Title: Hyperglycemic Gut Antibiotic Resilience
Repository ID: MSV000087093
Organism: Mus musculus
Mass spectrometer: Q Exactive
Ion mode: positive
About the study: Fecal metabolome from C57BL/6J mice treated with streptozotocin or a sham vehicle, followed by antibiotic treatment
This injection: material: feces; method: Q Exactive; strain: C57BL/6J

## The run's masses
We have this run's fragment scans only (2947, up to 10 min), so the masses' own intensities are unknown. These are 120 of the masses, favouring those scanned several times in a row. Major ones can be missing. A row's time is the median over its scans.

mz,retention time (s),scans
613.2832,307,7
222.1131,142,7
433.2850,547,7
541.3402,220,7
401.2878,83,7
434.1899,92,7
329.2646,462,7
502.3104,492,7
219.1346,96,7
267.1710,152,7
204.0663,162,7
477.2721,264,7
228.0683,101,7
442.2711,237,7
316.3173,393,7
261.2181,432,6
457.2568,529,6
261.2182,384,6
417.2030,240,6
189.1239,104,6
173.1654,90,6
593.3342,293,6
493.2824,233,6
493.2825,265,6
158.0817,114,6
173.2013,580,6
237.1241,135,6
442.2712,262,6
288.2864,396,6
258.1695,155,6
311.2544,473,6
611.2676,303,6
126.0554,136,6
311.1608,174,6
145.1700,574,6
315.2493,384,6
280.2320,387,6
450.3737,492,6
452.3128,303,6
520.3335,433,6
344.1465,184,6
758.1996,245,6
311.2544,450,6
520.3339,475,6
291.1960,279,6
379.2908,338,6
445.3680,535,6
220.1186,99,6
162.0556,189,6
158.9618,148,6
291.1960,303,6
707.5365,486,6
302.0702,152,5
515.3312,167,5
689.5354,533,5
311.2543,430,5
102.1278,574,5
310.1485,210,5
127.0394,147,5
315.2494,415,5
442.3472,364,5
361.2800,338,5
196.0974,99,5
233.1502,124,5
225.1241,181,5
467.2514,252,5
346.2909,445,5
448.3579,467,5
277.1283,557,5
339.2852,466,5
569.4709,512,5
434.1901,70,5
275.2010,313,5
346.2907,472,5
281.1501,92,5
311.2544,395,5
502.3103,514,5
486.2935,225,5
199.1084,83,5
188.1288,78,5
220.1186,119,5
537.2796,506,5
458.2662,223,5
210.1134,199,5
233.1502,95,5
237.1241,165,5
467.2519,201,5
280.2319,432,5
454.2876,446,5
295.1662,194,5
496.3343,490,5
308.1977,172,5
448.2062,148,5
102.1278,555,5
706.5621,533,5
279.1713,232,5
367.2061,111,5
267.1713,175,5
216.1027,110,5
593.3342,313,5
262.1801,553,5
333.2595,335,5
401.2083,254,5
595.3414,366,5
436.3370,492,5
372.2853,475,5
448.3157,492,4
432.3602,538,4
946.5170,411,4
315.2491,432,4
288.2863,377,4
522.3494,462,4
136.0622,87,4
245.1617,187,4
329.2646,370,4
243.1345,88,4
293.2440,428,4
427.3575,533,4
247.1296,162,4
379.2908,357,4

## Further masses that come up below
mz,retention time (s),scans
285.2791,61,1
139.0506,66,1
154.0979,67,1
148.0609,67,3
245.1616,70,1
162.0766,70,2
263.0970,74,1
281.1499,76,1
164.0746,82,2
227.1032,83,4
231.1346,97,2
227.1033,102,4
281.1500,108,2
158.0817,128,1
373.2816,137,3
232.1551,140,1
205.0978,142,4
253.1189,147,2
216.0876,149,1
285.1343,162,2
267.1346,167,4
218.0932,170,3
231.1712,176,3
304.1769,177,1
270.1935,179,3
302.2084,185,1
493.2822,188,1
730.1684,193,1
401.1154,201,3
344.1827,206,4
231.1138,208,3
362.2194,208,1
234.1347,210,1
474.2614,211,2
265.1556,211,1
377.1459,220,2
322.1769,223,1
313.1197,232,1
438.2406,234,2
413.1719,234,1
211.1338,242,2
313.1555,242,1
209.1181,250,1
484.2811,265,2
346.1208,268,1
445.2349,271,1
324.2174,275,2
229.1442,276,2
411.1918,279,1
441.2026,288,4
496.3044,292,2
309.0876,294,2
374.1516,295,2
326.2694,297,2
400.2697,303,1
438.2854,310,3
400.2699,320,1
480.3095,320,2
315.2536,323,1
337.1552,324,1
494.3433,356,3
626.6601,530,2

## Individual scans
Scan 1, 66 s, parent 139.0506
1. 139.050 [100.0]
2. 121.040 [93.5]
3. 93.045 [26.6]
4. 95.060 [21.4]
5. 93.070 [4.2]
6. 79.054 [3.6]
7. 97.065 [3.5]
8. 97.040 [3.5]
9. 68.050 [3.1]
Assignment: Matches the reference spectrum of Urocanic acid. Formula C6H6N2O2, ion [M+H]+, structure O=C(O)C=Cc1c[nH]cn1.
Peaks: 139.050 C6H7N2O2+ precursor; 121.040 C6H5N2O+ loss of H2O; 97.040 C4H5N2O+ loss of C2H2O; 95.060 C5H7N2+ loss of CO2; 93.045 C5H5N2+ loss of CH2O2; 68.050 C4H6N+ loss of C2HNO2

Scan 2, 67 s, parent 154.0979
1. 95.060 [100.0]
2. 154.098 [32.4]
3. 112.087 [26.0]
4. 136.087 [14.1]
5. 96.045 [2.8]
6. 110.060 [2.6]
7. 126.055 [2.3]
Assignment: C7H11N3O, seen as [M+H]+. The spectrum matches N-Acetylhistamine, CC(O)=NCCc1cnc[nH]1 (MSI level 2).
Peaks: 154.098 C7H12N3O+ precursor; 136.087 C7H10N3+ loss of H2O; 112.087 C5H10N3+ loss of C2H2O; 95.060 C5H7N2+ (*CCc1cnc[nH]1)

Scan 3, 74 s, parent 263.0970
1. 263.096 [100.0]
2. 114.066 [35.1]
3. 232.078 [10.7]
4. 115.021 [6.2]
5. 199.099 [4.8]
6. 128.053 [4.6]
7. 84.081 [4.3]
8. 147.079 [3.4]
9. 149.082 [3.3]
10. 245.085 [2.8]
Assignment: Thiochrome, CC1=C(CCO)SC2=Nc3nc(C)ncc3CN21; C12H14N4OS, [M+H]+. No standard was run. Confidence 0.99.
Possible structures for C12H14N4OS [M+H]+ (probability): Thiochrome, CC1=C(CCO)SC2=Nc3nc(C)ncc3CN21, p=0.99; none of these, p=0.01
Peaks: 263.096 C12H15N4OS+ precursor; 245.085 C12H13N4S+ loss of H2O; 232.078 C11H12N4S+•; 199.099 C11H11N4+ loss of CH4OS; 149.082 C7H9N4+ loss of C5H6OS; 128.053 C6H10NS+ loss of C6H5N3O; 115.021 C5H7OS+ loss of C7H8N4; 114.066 C4H8N3O+ loss of C8H7NS; 84.081 C5H10N+ loss of C7H5N3OS

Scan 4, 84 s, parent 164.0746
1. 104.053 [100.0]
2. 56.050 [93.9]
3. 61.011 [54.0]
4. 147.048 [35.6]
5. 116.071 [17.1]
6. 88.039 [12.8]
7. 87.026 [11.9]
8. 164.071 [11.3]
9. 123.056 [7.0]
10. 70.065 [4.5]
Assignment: [M+H]+ of Methionine methyl ester (C6H13NO2S); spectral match. NC(CCSC)C(=O)OC.
Peaks: 147.048 C6H11O2S+ loss of NH3; 116.071 C5H10NO2+ loss of CH4S; 104.053 C4H10NS+ loss of C2H4O2; 88.039 C3H6NO2+ loss of C3H8S; 87.026 C4H7S+ loss of C2H7NO2; 61.011 C2H5S+ loss of C4H9NO2; 56.050 C3H6N+ loss of C3H8O2S

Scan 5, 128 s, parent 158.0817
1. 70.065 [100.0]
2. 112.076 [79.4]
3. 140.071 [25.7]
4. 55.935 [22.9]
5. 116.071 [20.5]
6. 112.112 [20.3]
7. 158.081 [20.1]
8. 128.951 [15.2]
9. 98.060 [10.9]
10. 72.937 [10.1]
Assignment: [M+H]+ of C7H11NO3, probably N-acetylproline, CC(=O)N1CCCC1C(=O)O. Confidence 0.83.
Possible structures for C7H11NO3 [M+H]+ (probability): N-acetylproline, CC(=O)N1CCCC1C(=O)O, p=0.83; none of these, p=0.17
Peaks: 158.081 C7H12NO3+ precursor; 140.071 C7H10NO2+ loss of H2O; 116.071 C5H10NO2+ loss of C2H2O; 112.076 C6H10NO+ loss of CH2O2; 98.060 C5H8NO+ loss of C2H4O2; 70.065 C4H8N+ pyrrolinium (proline/pyrrolidine immonium)

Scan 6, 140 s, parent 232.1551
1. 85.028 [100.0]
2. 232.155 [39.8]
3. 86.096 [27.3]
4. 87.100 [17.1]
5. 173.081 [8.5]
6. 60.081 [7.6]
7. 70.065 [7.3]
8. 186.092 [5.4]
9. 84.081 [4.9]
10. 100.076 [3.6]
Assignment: Fragments are those of a acylcarnitine. Mass fits CAR 4:0, C11H21NO4, as [M+H]+.
Peaks: 232.155 C11H22NO4+ precursor; 173.081 C8H13O4+ loss of C3H9N; 86.096 C5H12N+ loss of C6H10O4; 85.028 C4H5O2+ loss of C7H17NO2; 84.081 C5H10N+ loss of C6H12O4; 70.065 C4H8N+ loss of C7H14O4; 60.081 C3H10N+ loss of C8H12O4

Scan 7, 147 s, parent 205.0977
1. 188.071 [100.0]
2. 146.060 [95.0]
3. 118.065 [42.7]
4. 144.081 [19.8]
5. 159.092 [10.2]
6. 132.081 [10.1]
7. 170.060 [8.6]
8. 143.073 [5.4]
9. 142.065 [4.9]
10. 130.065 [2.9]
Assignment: [M+H]+, C11H12N2O2, c1cccc2[nH]cc(CC(N)C(=O)O)c12, Tryptophan [level 2].
Peaks: 188.071 C11H10NO2+ loss of NH3; 170.060 C11H8NO+ loss of H2O + NH3; 159.092 C10H11N2+ tryptophan immonium; 146.060 C9H8NO+ loss of C2H5NO; 144.081 C10H10N+ loss of CH3NO2; 142.065 C10H8N+ loss of CH5NO2; 132.081 C9H10N+ (*Cc1c[nH]c2ccccc12); 130.065 C9H8N+ indolylmethyl (quinolinium); 118.065 C8H8N+ (*c1c[nH]c2ccccc12)

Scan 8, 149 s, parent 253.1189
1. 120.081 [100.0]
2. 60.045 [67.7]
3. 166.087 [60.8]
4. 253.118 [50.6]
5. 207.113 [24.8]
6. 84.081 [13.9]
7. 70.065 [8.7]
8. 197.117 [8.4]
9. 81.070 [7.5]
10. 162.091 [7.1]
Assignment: Formula C12H16N2O4, ion [M+H]+. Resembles Ser-phe (NC(CO)C(=O)NC(Cc1ccccc1)C(=O)O) but not peak for peak; possibly an isomer.
Peaks: 253.118 C12H17N2O4+ precursor; 207.113 C11H15N2O2+ loss of CH2O2; 166.087 C9H12NO2+ loss of C3H5NO2; 162.091 C10H12NO+ loss of C2H5NO3; 120.081 C8H10N+ loss of C4H7NO4; 84.081 C5H10N+ loss of C7H7NO4; 81.070 C6H9+ loss of C6H8N2O4; 70.065 C4H8N+ loss of C8H9NO4; 60.045 C2H6NO+ loss of C10H11NO3

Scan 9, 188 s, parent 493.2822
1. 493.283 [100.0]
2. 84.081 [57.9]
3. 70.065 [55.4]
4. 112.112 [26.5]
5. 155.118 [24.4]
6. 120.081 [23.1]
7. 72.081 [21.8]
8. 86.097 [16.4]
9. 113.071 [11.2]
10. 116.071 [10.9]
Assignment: Tentatively O=C1CC2NCCCNCCCCN(CCCN1)C(=O)C1c3c(cccc32)OC1c1ccc(O)cc1 or a related isomer (C28H36N4O4, [M+H]+). Confidence 0.51.
Peaks: 493.283 C28H37N4O4+ precursor; 155.118 C8H15N2O+; 120.081 C8H10N+; 116.071 C5H10NO2+; 113.071 C5H9N2O+; 112.112 C7H14N+; 86.097 C5H12N+; 84.081 C5H10N+; 72.081 C4H10N+; 70.065 C4H8N+

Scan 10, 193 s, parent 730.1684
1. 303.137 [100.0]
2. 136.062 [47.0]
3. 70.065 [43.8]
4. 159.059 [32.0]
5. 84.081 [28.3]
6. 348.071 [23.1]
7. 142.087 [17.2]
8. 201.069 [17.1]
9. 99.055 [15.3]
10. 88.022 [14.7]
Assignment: [M+H]+ of C23H37N7O14P2S, probably 3'-dephospho-acetyl-coenzyme A, CC(=O)SCCNC(=O)CCNC(=O)C(O)C(C)(C)COP(=O)(O)OP(=O)(O)OCC1OC(n2cnc3c(N)ncnc32)C(O)C1O. Confidence 0.72.
Possible structures for C23H37N7O14P2S [M+H]+ (probability): 3'-dephospho-acetyl-coenzyme A, CC(=O)SCCNC(=O)CCNC(=O)C(O)C(C)(C)COP(=O)(O)OP(=O)(O)OCC1OC(n2cnc3c(N)ncnc32)C(O)C1O, p=0.72; none of these, p=0.28
Peaks: 159.059 C6H11N2OS+; 142.087 C7H12NO2+; 136.062 C5H6N5+ protonated adenine; 99.055 C4H7N2O+; 88.022 C3H6NS+; 84.081 C5H10N+; 70.065 C4H8N+

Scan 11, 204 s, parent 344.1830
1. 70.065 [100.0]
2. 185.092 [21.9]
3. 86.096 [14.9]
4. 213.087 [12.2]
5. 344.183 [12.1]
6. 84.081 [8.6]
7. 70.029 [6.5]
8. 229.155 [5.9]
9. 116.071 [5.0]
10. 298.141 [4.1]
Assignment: Tentatively Asp-Pro-Ile, CCC(C)C(NC(=O)C1CCCN1C(=O)C(N)CC(=O)O)C(=O)O or a related isomer (C15H25N3O6, [M+H]+). Confidence 0.51.
Possible structures for C15H25N3O6 [M+H]+ (probability): Asp-Pro-Ile, CCC(C)C(NC(=O)C1CCCN1C(=O)C(N)CC(=O)O)C(=O)O, p=0.25; Asp-Pro-Leu, CC(C)CC(NC(=O)C1CCCN1C(=O)C(N)CC(=O)O)C(=O)O, p=0.05; Asp-Ile-Pro, CCC(C)C(NC(=O)C(N)CC(=O)O)C(=O)N1CCCC1C(=O)O, p=0.04; Pro-Asp-Ile, CCC(C)C(NC(=O)C(CC(=O)O)NC(=O)C1CCCN1)C(=O)O, p=0.03; none of these, p=0.63
Peaks: 344.183 C15H26N3O6+ precursor; 298.141 C13H20N3O5+ loss of C2H6O; 229.155 C11H21N2O3+ loss of C4H5NO3; 213.087 C9H13N2O4+ loss of C6H13NO2; 185.092 C8H13N2O3+ loss of C7H13NO3; 116.071 C5H10NO2+; 86.096 C5H12N+; 84.081 C5H10N+; 70.065 C4H8N+; 70.029 C3H4NO+

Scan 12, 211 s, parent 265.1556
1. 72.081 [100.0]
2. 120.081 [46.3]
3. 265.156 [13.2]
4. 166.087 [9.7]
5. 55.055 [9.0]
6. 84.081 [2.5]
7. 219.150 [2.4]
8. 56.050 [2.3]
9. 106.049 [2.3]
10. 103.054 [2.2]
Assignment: Likely Valylphenylalanine, CC(C)C(N)C(=O)NC(Cc1ccccc1)C(=O)O or a close isomer (C14H20N2O3, [M+H]+). Confidence 0.76.
Peaks: 265.156 C14H21N2O3+ precursor; 166.087 C9H12NO2+ loss of C5H9NO; 120.081 C8H10N+ loss of C6H11NO3; 72.081 C4H10N+ loss of C10H11NO3; 55.055 C4H7+

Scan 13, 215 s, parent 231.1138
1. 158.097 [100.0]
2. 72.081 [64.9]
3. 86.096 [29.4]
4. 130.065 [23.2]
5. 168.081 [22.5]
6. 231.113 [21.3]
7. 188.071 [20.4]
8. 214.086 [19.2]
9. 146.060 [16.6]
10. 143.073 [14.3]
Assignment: [M+H]+ of C13H14N2O2. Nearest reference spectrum Tetrahydroharman-3-carboxylic acid, CC1NC(C(=O)O)Cc2c1[nH]c1ccccc21; the fit is partial, so an isomer is as likely.
Peaks: 231.113 C13H15N2O2+ precursor; 214.086 C13H12NO2+ loss of NH3; 188.071 C11H10NO2+ loss of C2H5N; 168.081 C12H10N+ loss of CH5NO2; 158.097 C11H12N+ loss of C2H3NO2; 146.060 C9H8NO+ loss of C4H7NO; 143.073 C10H9N+•; 130.065 C9H8N+ loss of C4H7NO2

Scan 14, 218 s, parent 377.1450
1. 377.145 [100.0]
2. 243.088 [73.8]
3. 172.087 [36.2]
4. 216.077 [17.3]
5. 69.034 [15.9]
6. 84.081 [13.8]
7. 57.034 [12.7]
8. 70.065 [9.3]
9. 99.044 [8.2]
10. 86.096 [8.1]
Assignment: Tentative: Riboflavin (C17H20N4O6, [M+H]+), Cc1cc2nc3c(=O)[nH]c(=O)nc-3n(CC(O)C(O)C(O)CO)c2cc1C, or a close isomer.
Peaks: 377.145 C17H21N4O6+ precursor; 216.077 C11H10N3O2+ loss of C6H11NO4; 172.087 C10H10N3+; 99.044 C5H7O2+; 69.034 C4H5O+; 57.034 C3H5O+

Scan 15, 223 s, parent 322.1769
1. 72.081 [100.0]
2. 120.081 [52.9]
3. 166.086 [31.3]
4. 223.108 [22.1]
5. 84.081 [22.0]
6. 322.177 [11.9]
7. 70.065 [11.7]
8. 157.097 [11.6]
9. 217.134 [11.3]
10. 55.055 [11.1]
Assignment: Tentatively Val-Gly-Phe, CC(C)C(N)C(=O)NCC(=O)NC(Cc1ccccc1)C(=O)O or a related isomer (C16H23N3O4, [M+H]+). Confidence 0.62.
Peaks: 322.177 C16H24N3O4+ precursor; 223.108 C11H15N2O3+ loss of C5H9NO; 217.134 C13H17N2O+ loss of C3H7NO3; 166.086 C9H12NO2+ loss of C7H12N2O2; 157.097 C7H13N2O2+ loss of C9H11NO2; 120.081 C8H10N+; 84.081 C5H10N+; 72.081 C4H10N+; 70.065 C4H8N+; 55.055 C4H7+

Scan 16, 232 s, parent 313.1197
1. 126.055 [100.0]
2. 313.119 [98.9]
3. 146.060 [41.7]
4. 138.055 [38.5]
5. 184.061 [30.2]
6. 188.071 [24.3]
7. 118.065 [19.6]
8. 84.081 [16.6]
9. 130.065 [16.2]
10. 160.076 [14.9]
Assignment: [M+H]+ of C17H16N2O4; best candidate, uncertain: Calipyridone C, Cc1cc(O)cc(=O)n1C(Cc1c[nH]c2ccccc12)C(=O)O. Confidence 0.52.
Possible structures for C17H16N2O4 [M+H]+ (probability): Calipyridone C, Cc1cc(O)cc(=O)n1C(Cc1c[nH]c2ccccc12)C(=O)O, p=0.52; none of these, p=0.48
Peaks: 313.119 C17H17N2O4+ precursor; 188.071 C11H10NO2+ loss of C6H7NO2; 184.061 C8H10NO4+ loss of C9H7N; 160.076 C10H10NO+ loss of C7H7NO3; 146.060 C9H8NO+ loss of C8H9NO3; 138.055 C7H8NO2+ loss of C10H9NO2; 130.065 C9H8N+ loss of C8H9NO4; 126.055 C6H8NO2+ loss of C11H9NO2; 118.065 C8H8N+ loss of C9H9NO4; 84.081 C5H10N+

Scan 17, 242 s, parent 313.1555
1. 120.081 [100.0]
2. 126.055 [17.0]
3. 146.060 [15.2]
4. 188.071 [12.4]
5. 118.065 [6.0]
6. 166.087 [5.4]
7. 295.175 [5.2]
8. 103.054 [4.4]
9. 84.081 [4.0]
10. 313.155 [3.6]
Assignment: [M+H]+ of C18H20N2O3: Phe-Phe, NC(Cc1ccccc1)C(=O)NC(Cc1ccccc1)C(=O)O, or an isomer much like it. Confidence 0.91.
Peaks: 313.155 C18H21N2O3+ precursor; 188.071 C11H10NO2+ loss of C7H11NO; 166.087 C9H12NO2+ loss of C9H9NO; 146.060 C9H8NO+ loss of C9H13NO2; 126.055 C6H8NO2+ loss of C12H13NO; 120.081 C8H10N+ loss of C10H11NO3; 118.065 C8H8N+ loss of C10H13NO3; 103.054 C8H7+; 84.081 C5H10N+

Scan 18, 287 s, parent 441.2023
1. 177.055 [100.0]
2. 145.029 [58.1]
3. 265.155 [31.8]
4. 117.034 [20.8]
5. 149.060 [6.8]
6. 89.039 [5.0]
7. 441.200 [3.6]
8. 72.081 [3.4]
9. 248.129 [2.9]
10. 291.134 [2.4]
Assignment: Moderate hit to Diferuloyl putrescine, COc1cc(C=CC(=O)NCCCCNC(=O)C=Cc2ccc(O)c(OC)c2)ccc1O; C24H28N2O6 as [M+H]+. The formula is firmer than the structure.
Peaks: 441.200 C24H29N2O6+ precursor; 291.134 C15H19N2O4+ loss of C9H10O2; 265.155 C14H21N2O3+ loss of C10H8O3; 248.129 C14H18NO3+ loss of C10H11NO3; 177.055 C10H9O3+; 149.060 C9H9O2+; 145.029 C9H5O2+; 117.034 C8H5O+

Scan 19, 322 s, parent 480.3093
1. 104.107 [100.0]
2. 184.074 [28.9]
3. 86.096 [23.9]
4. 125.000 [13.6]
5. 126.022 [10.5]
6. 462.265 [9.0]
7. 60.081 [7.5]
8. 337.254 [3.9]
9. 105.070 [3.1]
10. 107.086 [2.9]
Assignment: Probably LPC 15:1, C23H46NO7P, as [M+H]+. Confidence 0.88.
Peaks: 184.074 C5H15NO4P+; 125.000 C2H6O4P+; 104.107 C5H14NO+; 86.096 C5H12N+; 60.081 C3H10N+

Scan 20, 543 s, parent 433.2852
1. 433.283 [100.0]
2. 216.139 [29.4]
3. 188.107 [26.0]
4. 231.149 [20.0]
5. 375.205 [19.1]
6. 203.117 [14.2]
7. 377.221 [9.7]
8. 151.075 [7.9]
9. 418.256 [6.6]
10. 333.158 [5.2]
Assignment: [M+H]+ of C28H36N2O2, probably CCOc1ccc2c(c1)C(C)=CC(C)(C)N2c1cc(OCC)cc2c1NC(C)(C)C=C2C. Confidence 0.80.
Possible structures for C28H36N2O2 [M+H]+ (probability): CCOc1ccc2c(c1)C(C)=CC(C)(C)N2c1cc(OCC)cc2c1NC(C)(C)C=C2C, p=0.80; none of these, p=0.20
Peaks: 433.283 C28H37N2O2+ precursor; 377.221 C24H29N2O2+ loss of C4H8; 375.205 C24H27N2O2+ loss of C4H10; 231.149 C14H19N2O+; 216.139 C14H18NO+; 203.117 C12H15N2O+; 188.107 C12H14NO+; 151.075 C9H11O2+

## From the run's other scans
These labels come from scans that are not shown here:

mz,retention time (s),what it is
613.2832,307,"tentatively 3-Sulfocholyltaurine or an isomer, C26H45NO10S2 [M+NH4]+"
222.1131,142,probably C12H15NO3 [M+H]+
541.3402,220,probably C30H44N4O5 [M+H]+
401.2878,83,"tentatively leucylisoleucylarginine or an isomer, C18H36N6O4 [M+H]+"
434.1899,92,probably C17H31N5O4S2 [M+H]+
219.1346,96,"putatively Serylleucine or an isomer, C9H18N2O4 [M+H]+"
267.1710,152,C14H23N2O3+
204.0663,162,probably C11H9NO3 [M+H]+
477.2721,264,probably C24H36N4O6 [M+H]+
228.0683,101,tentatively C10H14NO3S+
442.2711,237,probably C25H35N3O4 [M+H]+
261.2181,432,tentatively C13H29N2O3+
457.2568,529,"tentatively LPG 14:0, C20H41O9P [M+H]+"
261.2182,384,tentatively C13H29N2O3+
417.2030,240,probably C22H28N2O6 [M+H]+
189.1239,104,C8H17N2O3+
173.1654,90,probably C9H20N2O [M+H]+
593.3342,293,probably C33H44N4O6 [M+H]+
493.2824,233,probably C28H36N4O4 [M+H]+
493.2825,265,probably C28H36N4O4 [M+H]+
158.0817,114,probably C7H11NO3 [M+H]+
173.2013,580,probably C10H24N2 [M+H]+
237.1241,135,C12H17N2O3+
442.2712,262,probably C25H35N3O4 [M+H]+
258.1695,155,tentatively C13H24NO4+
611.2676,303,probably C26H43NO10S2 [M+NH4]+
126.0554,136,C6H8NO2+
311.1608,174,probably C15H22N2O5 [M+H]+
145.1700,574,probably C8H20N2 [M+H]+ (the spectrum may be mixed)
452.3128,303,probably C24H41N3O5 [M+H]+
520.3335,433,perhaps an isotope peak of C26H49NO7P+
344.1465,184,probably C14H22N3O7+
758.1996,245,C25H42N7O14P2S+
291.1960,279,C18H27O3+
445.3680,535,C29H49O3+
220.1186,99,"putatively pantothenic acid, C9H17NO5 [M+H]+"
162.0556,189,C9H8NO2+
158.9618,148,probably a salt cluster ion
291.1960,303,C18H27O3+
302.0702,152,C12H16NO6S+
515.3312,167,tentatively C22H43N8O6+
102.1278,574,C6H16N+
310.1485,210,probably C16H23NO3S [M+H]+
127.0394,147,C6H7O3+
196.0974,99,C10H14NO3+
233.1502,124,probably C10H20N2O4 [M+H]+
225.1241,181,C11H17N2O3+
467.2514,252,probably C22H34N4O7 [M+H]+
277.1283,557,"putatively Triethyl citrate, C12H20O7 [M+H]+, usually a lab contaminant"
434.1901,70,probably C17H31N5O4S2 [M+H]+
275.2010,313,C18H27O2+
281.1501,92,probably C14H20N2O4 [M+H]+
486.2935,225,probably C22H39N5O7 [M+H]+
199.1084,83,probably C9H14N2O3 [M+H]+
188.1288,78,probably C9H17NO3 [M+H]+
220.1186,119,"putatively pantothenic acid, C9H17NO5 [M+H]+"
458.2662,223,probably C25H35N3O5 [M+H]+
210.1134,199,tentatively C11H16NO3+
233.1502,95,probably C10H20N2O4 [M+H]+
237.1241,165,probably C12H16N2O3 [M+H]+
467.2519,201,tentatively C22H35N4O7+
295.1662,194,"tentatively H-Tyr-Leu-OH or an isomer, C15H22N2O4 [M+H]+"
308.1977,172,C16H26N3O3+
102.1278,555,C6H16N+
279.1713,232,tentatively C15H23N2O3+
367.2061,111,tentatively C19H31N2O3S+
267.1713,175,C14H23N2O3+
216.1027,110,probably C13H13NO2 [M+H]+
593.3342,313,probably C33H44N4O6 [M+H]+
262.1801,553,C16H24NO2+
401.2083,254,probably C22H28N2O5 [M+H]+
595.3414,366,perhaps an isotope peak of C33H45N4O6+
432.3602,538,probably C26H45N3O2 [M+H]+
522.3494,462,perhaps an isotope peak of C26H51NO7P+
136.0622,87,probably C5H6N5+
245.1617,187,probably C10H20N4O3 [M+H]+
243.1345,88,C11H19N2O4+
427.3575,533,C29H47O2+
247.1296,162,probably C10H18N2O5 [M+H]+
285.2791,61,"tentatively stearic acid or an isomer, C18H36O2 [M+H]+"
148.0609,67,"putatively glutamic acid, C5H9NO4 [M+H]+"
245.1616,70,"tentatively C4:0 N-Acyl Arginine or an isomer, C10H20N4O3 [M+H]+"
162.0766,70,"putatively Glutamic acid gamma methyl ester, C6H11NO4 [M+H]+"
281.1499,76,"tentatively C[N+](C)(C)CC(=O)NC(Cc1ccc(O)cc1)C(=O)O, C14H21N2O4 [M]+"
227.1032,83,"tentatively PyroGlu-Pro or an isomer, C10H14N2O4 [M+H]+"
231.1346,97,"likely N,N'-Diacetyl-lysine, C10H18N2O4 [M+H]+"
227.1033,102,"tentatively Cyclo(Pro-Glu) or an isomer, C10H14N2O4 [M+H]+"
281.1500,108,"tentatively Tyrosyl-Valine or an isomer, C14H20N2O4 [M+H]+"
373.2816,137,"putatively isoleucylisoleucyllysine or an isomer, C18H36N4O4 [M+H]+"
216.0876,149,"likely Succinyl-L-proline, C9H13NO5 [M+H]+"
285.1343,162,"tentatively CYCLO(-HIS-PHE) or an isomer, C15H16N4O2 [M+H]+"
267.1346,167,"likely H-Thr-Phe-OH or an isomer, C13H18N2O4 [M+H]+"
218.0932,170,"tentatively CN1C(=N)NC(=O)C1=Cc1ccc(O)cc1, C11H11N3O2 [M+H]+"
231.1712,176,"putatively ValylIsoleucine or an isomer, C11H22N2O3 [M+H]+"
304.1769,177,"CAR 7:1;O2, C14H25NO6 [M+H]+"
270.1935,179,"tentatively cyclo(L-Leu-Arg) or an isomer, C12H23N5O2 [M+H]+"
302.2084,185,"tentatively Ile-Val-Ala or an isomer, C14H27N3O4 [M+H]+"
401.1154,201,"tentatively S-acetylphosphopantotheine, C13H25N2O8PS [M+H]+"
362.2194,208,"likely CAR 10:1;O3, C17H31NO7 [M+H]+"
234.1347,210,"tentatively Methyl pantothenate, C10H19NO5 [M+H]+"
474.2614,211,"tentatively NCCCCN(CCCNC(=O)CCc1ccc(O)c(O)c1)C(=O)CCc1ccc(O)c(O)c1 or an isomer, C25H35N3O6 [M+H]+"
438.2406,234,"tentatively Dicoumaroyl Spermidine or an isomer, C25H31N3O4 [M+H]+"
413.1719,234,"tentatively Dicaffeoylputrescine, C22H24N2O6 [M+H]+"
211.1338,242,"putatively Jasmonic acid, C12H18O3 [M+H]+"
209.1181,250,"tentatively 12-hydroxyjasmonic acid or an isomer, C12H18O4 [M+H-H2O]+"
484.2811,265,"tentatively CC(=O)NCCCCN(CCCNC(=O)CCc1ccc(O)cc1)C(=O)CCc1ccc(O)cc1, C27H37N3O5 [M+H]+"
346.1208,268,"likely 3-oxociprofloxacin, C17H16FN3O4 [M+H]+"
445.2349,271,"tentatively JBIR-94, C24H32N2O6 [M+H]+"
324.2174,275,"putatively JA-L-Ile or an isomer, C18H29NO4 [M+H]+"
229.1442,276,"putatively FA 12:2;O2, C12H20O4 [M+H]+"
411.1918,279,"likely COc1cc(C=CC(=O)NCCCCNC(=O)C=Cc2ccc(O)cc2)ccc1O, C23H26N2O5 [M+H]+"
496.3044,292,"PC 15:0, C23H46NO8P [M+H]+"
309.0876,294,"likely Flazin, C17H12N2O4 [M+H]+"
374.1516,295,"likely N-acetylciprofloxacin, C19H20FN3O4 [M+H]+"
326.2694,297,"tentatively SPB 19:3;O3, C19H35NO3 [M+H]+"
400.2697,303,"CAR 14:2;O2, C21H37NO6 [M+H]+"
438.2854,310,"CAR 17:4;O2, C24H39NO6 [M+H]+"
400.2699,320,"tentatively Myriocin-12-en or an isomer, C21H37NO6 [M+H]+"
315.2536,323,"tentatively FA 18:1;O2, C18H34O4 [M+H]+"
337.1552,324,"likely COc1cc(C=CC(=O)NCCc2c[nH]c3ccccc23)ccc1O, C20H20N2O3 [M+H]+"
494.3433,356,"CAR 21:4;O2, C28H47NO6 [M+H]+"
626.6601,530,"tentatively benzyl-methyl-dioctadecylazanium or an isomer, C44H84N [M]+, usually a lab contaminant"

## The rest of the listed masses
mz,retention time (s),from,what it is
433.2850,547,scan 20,"likely CCOc1ccc2c(c1)C(C)=CC(C)(C)N2c1cc(OCC)cc2c1NC(C)(C)C=C2C, C28H36N2O2 [M+H]+, usually a lab contaminant"
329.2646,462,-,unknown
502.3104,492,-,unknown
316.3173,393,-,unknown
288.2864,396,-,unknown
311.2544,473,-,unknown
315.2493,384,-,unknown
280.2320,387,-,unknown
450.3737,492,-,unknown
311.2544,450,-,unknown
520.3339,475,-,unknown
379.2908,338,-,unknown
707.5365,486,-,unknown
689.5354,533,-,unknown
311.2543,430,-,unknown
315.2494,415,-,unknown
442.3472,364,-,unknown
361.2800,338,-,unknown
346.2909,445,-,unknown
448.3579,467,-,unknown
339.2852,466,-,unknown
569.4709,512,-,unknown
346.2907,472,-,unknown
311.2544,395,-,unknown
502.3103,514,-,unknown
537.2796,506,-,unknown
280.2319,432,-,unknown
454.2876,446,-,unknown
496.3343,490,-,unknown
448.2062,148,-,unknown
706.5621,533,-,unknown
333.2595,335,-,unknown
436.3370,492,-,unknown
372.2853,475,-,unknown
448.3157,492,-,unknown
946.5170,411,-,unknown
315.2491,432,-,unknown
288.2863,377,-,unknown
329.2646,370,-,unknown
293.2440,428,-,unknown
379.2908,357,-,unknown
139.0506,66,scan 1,"putatively Urocanic acid, C6H6N2O2 [M+H]+"
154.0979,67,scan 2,"putatively N-Acetylhistamine, C7H11N3O [M+H]+"
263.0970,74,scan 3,"Thiochrome, C12H14N4OS [M+H]+"
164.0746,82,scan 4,"putatively Methionine methyl ester, C6H13NO2S [M+H]+"
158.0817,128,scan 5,"likely N-acetylproline, C7H11NO3 [M+H]+"
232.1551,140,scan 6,"CAR 4:0, C11H21NO4 [M+H]+"
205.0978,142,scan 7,"putatively Tryptophan, C11H12N2O2 [M+H]+"
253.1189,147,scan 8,"tentatively Ser-phe or an isomer, C12H16N2O4 [M+H]+"
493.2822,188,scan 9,"tentatively O=C1CC2NCCCNCCCCN(CCCN1)C(=O)C1c3c(cccc32)OC1c1ccc(O)cc1 or an isomer, C28H36N4O4 [M+H]+"
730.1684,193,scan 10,"likely 3'-dephospho-acetyl-coenzyme A, C23H37N7O14P2S [M+H]+"
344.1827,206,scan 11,"tentatively Asp-Pro-Ile or an isomer, C15H25N3O6 [M+H]+"
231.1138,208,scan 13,"tentatively Tetrahydroharman-3-carboxylic acid or an isomer, C13H14N2O2 [M+H]+"
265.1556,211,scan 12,"likely Valylphenylalanine or an isomer, C14H20N2O3 [M+H]+"
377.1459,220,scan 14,"tentatively Riboflavin or an isomer, C17H20N4O6 [M+H]+"
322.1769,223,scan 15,"tentatively Val-Gly-Phe or an isomer, C16H23N3O4 [M+H]+"
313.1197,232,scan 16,"tentatively Calipyridone C, C17H16N2O4 [M+H]+"
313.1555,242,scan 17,"Phe-Phe or an isomer, C18H20N2O3 [M+H]+"
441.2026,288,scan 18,"tentatively Diferuloyl putrescine or an isomer, C24H28N2O6 [M+H]+"
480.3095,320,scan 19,"likely LPC 15:1, C23H46NO7P [M+H]+"

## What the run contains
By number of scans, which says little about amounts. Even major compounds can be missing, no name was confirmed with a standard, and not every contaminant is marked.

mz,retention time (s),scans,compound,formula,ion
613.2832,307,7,tentatively 3-Sulfocholyltaurine or an isomer,C26H45NO10S2,[M+NH4]+
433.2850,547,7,"likely CCOc1ccc2c(c1)C(C)=CC(C)(C)N2c1cc(OCC)cc2c1NC(C)(C)C=C2C, usually a lab contaminant",C28H36N2O2,[M+H]+
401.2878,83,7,tentatively leucylisoleucylarginine or an isomer,C18H36N6O4,[M+H]+
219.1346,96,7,putatively Serylleucine or an isomer,C9H18N2O4,[M+H]+
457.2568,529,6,tentatively LPG 14:0,C20H41O9P,[M+H]+
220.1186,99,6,putatively pantothenic acid,C9H17NO5,[M+H]+
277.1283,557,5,"putatively Triethyl citrate, usually a lab contaminant",C12H20O7,[M+H]+
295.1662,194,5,tentatively H-Tyr-Leu-OH or an isomer,C15H22N2O4,[M+H]+
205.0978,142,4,putatively Tryptophan,C11H12N2O2,[M+H]+
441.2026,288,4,tentatively Diferuloyl putrescine or an isomer,C24H28N2O6,[M+H]+
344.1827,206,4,tentatively Asp-Pro-Ile or an isomer,C15H25N3O6,[M+H]+
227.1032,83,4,tentatively PyroGlu-Pro or an isomer,C10H14N2O4,[M+H]+
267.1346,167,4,likely H-Thr-Phe-OH or an isomer,C13H18N2O4,[M+H]+
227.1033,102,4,tentatively Cyclo(Pro-Glu) or an isomer,C10H14N2O4,[M+H]+
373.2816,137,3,putatively isoleucylisoleucyllysine or an isomer,C18H36N4O4,[M+H]+
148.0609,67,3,putatively glutamic acid,C5H9NO4,[M+H]+
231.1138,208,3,tentatively Tetrahydroharman-3-carboxylic acid or an isomer,C13H14N2O2,[M+H]+
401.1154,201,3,tentatively S-acetylphosphopantotheine,C13H25N2O8PS,[M+H]+
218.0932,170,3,tentatively CN1C(=N)NC(=O)C1=Cc1ccc(O)cc1,C11H11N3O2,[M+H]+
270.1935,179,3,tentatively cyclo(L-Leu-Arg) or an isomer,C12H23N5O2,[M+H]+
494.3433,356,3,CAR 21:4;O2,C28H47NO6,[M+H]+
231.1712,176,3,putatively ValylIsoleucine or an isomer,C11H22N2O3,[M+H]+
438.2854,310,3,CAR 17:4;O2,C24H39NO6,[M+H]+
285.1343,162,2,tentatively CYCLO(-HIS-PHE) or an isomer,C15H16N4O2,[M+H]+
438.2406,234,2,tentatively Dicoumaroyl Spermidine or an isomer,C25H31N3O4,[M+H]+
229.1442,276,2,putatively FA 12:2;O2,C12H20O4,[M+H]+
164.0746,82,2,putatively Methionine methyl ester,C6H13NO2S,[M+H]+
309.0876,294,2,likely Flazin,C17H12N2O4,[M+H]+
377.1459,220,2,tentatively Riboflavin or an isomer,C17H20N4O6,[M+H]+
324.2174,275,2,putatively JA-L-Ile or an isomer,C18H29NO4,[M+H]+
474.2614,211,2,tentatively NCCCCN(CCCNC(=O)CCc1ccc(O)c(O)c1)C(=O)CCc1ccc(O)c(O)c1 or an isomer,C25H35N3O6,[M+H]+
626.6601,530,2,"tentatively benzyl-methyl-dioctadecylazanium or an isomer, usually a lab contaminant",C44H84N,[M]+
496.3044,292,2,PC 15:0,C23H46NO8P,[M+H]+
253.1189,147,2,tentatively Ser-phe or an isomer,C12H16N2O4,[M+H]+
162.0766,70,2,putatively Glutamic acid gamma methyl ester,C6H11NO4,[M+H]+
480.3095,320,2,likely LPC 15:1,C23H46NO7P,[M+H]+
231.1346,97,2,"likely N,N'-Diacetyl-lysine",C10H18N2O4,[M+H]+
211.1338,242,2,putatively Jasmonic acid,C12H18O3,[M+H]+
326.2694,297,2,tentatively SPB 19:3;O3,C19H35NO3,[M+H]+
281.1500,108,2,tentatively Tyrosyl-Valine or an isomer,C14H20N2O4,[M+H]+
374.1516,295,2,likely N-acetylciprofloxacin,C19H20FN3O4,[M+H]+
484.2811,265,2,tentatively CC(=O)NCCCCN(CCCNC(=O)CCc1ccc(O)cc1)C(=O)CCc1ccc(O)cc1,C27H37N3O5,[M+H]+
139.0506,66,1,putatively Urocanic acid,C6H6N2O2,[M+H]+
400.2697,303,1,CAR 14:2;O2,C21H37NO6,[M+H]+
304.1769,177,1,CAR 7:1;O2,C14H25NO6,[M+H]+
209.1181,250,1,tentatively 12-hydroxyjasmonic acid or an isomer,C12H18O4,[M+H-H2O]+
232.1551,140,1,CAR 4:0,C11H21NO4,[M+H]+
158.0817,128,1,likely N-acetylproline,C7H11NO3,[M+H]+
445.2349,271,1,tentatively JBIR-94,C24H32N2O6,[M+H]+
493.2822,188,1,tentatively O=C1CC2NCCCNCCCCN(CCCN1)C(=O)C1c3c(cccc32)OC1c1ccc(O)cc1 or an isomer,C28H36N4O4,[M+H]+
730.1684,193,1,likely 3'-dephospho-acetyl-coenzyme A,C23H37N7O14P2S,[M+H]+
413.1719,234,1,tentatively Dicaffeoylputrescine,C22H24N2O6,[M+H]+
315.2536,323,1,tentatively FA 18:1;O2,C18H34O4,[M+H]+
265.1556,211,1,likely Valylphenylalanine or an isomer,C14H20N2O3,[M+H]+
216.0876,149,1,likely Succinyl-L-proline,C9H13NO5,[M+H]+
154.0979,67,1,putatively N-Acetylhistamine,C7H11N3O,[M+H]+
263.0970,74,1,Thiochrome,C12H14N4OS,[M+H]+
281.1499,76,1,tentatively C[N+](C)(C)CC(=O)NC(Cc1ccc(O)cc1)C(=O)O,C14H21N2O4,[M]+
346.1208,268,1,likely 3-oxociprofloxacin,C17H16FN3O4,[M+H]+
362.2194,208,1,likely CAR 10:1;O3,C17H31NO7,[M+H]+
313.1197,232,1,tentatively Calipyridone C,C17H16N2O4,[M+H]+
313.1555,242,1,Phe-Phe or an isomer,C18H20N2O3,[M+H]+
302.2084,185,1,tentatively Ile-Val-Ala or an isomer,C14H27N3O4,[M+H]+
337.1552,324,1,likely COc1cc(C=CC(=O)NCCc2c[nH]c3ccccc23)ccc1O,C20H20N2O3,[M+H]+
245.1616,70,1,tentatively C4:0 N-Acyl Arginine or an isomer,C10H20N4O3,[M+H]+
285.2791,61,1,tentatively stearic acid or an isomer,C18H36O2,[M+H]+
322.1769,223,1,tentatively Val-Gly-Phe or an isomer,C16H23N3O4,[M+H]+
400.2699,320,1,tentatively Myriocin-12-en or an isomer,C21H37NO6,[M+H]+
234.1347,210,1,tentatively Methyl pantothenate,C10H19NO5,[M+H]+
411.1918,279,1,likely COc1cc(C=CC(=O)NCCCCNC(=O)C=Cc2ccc(O)cc2)ccc1O,C23H26N2O5,[M+H]+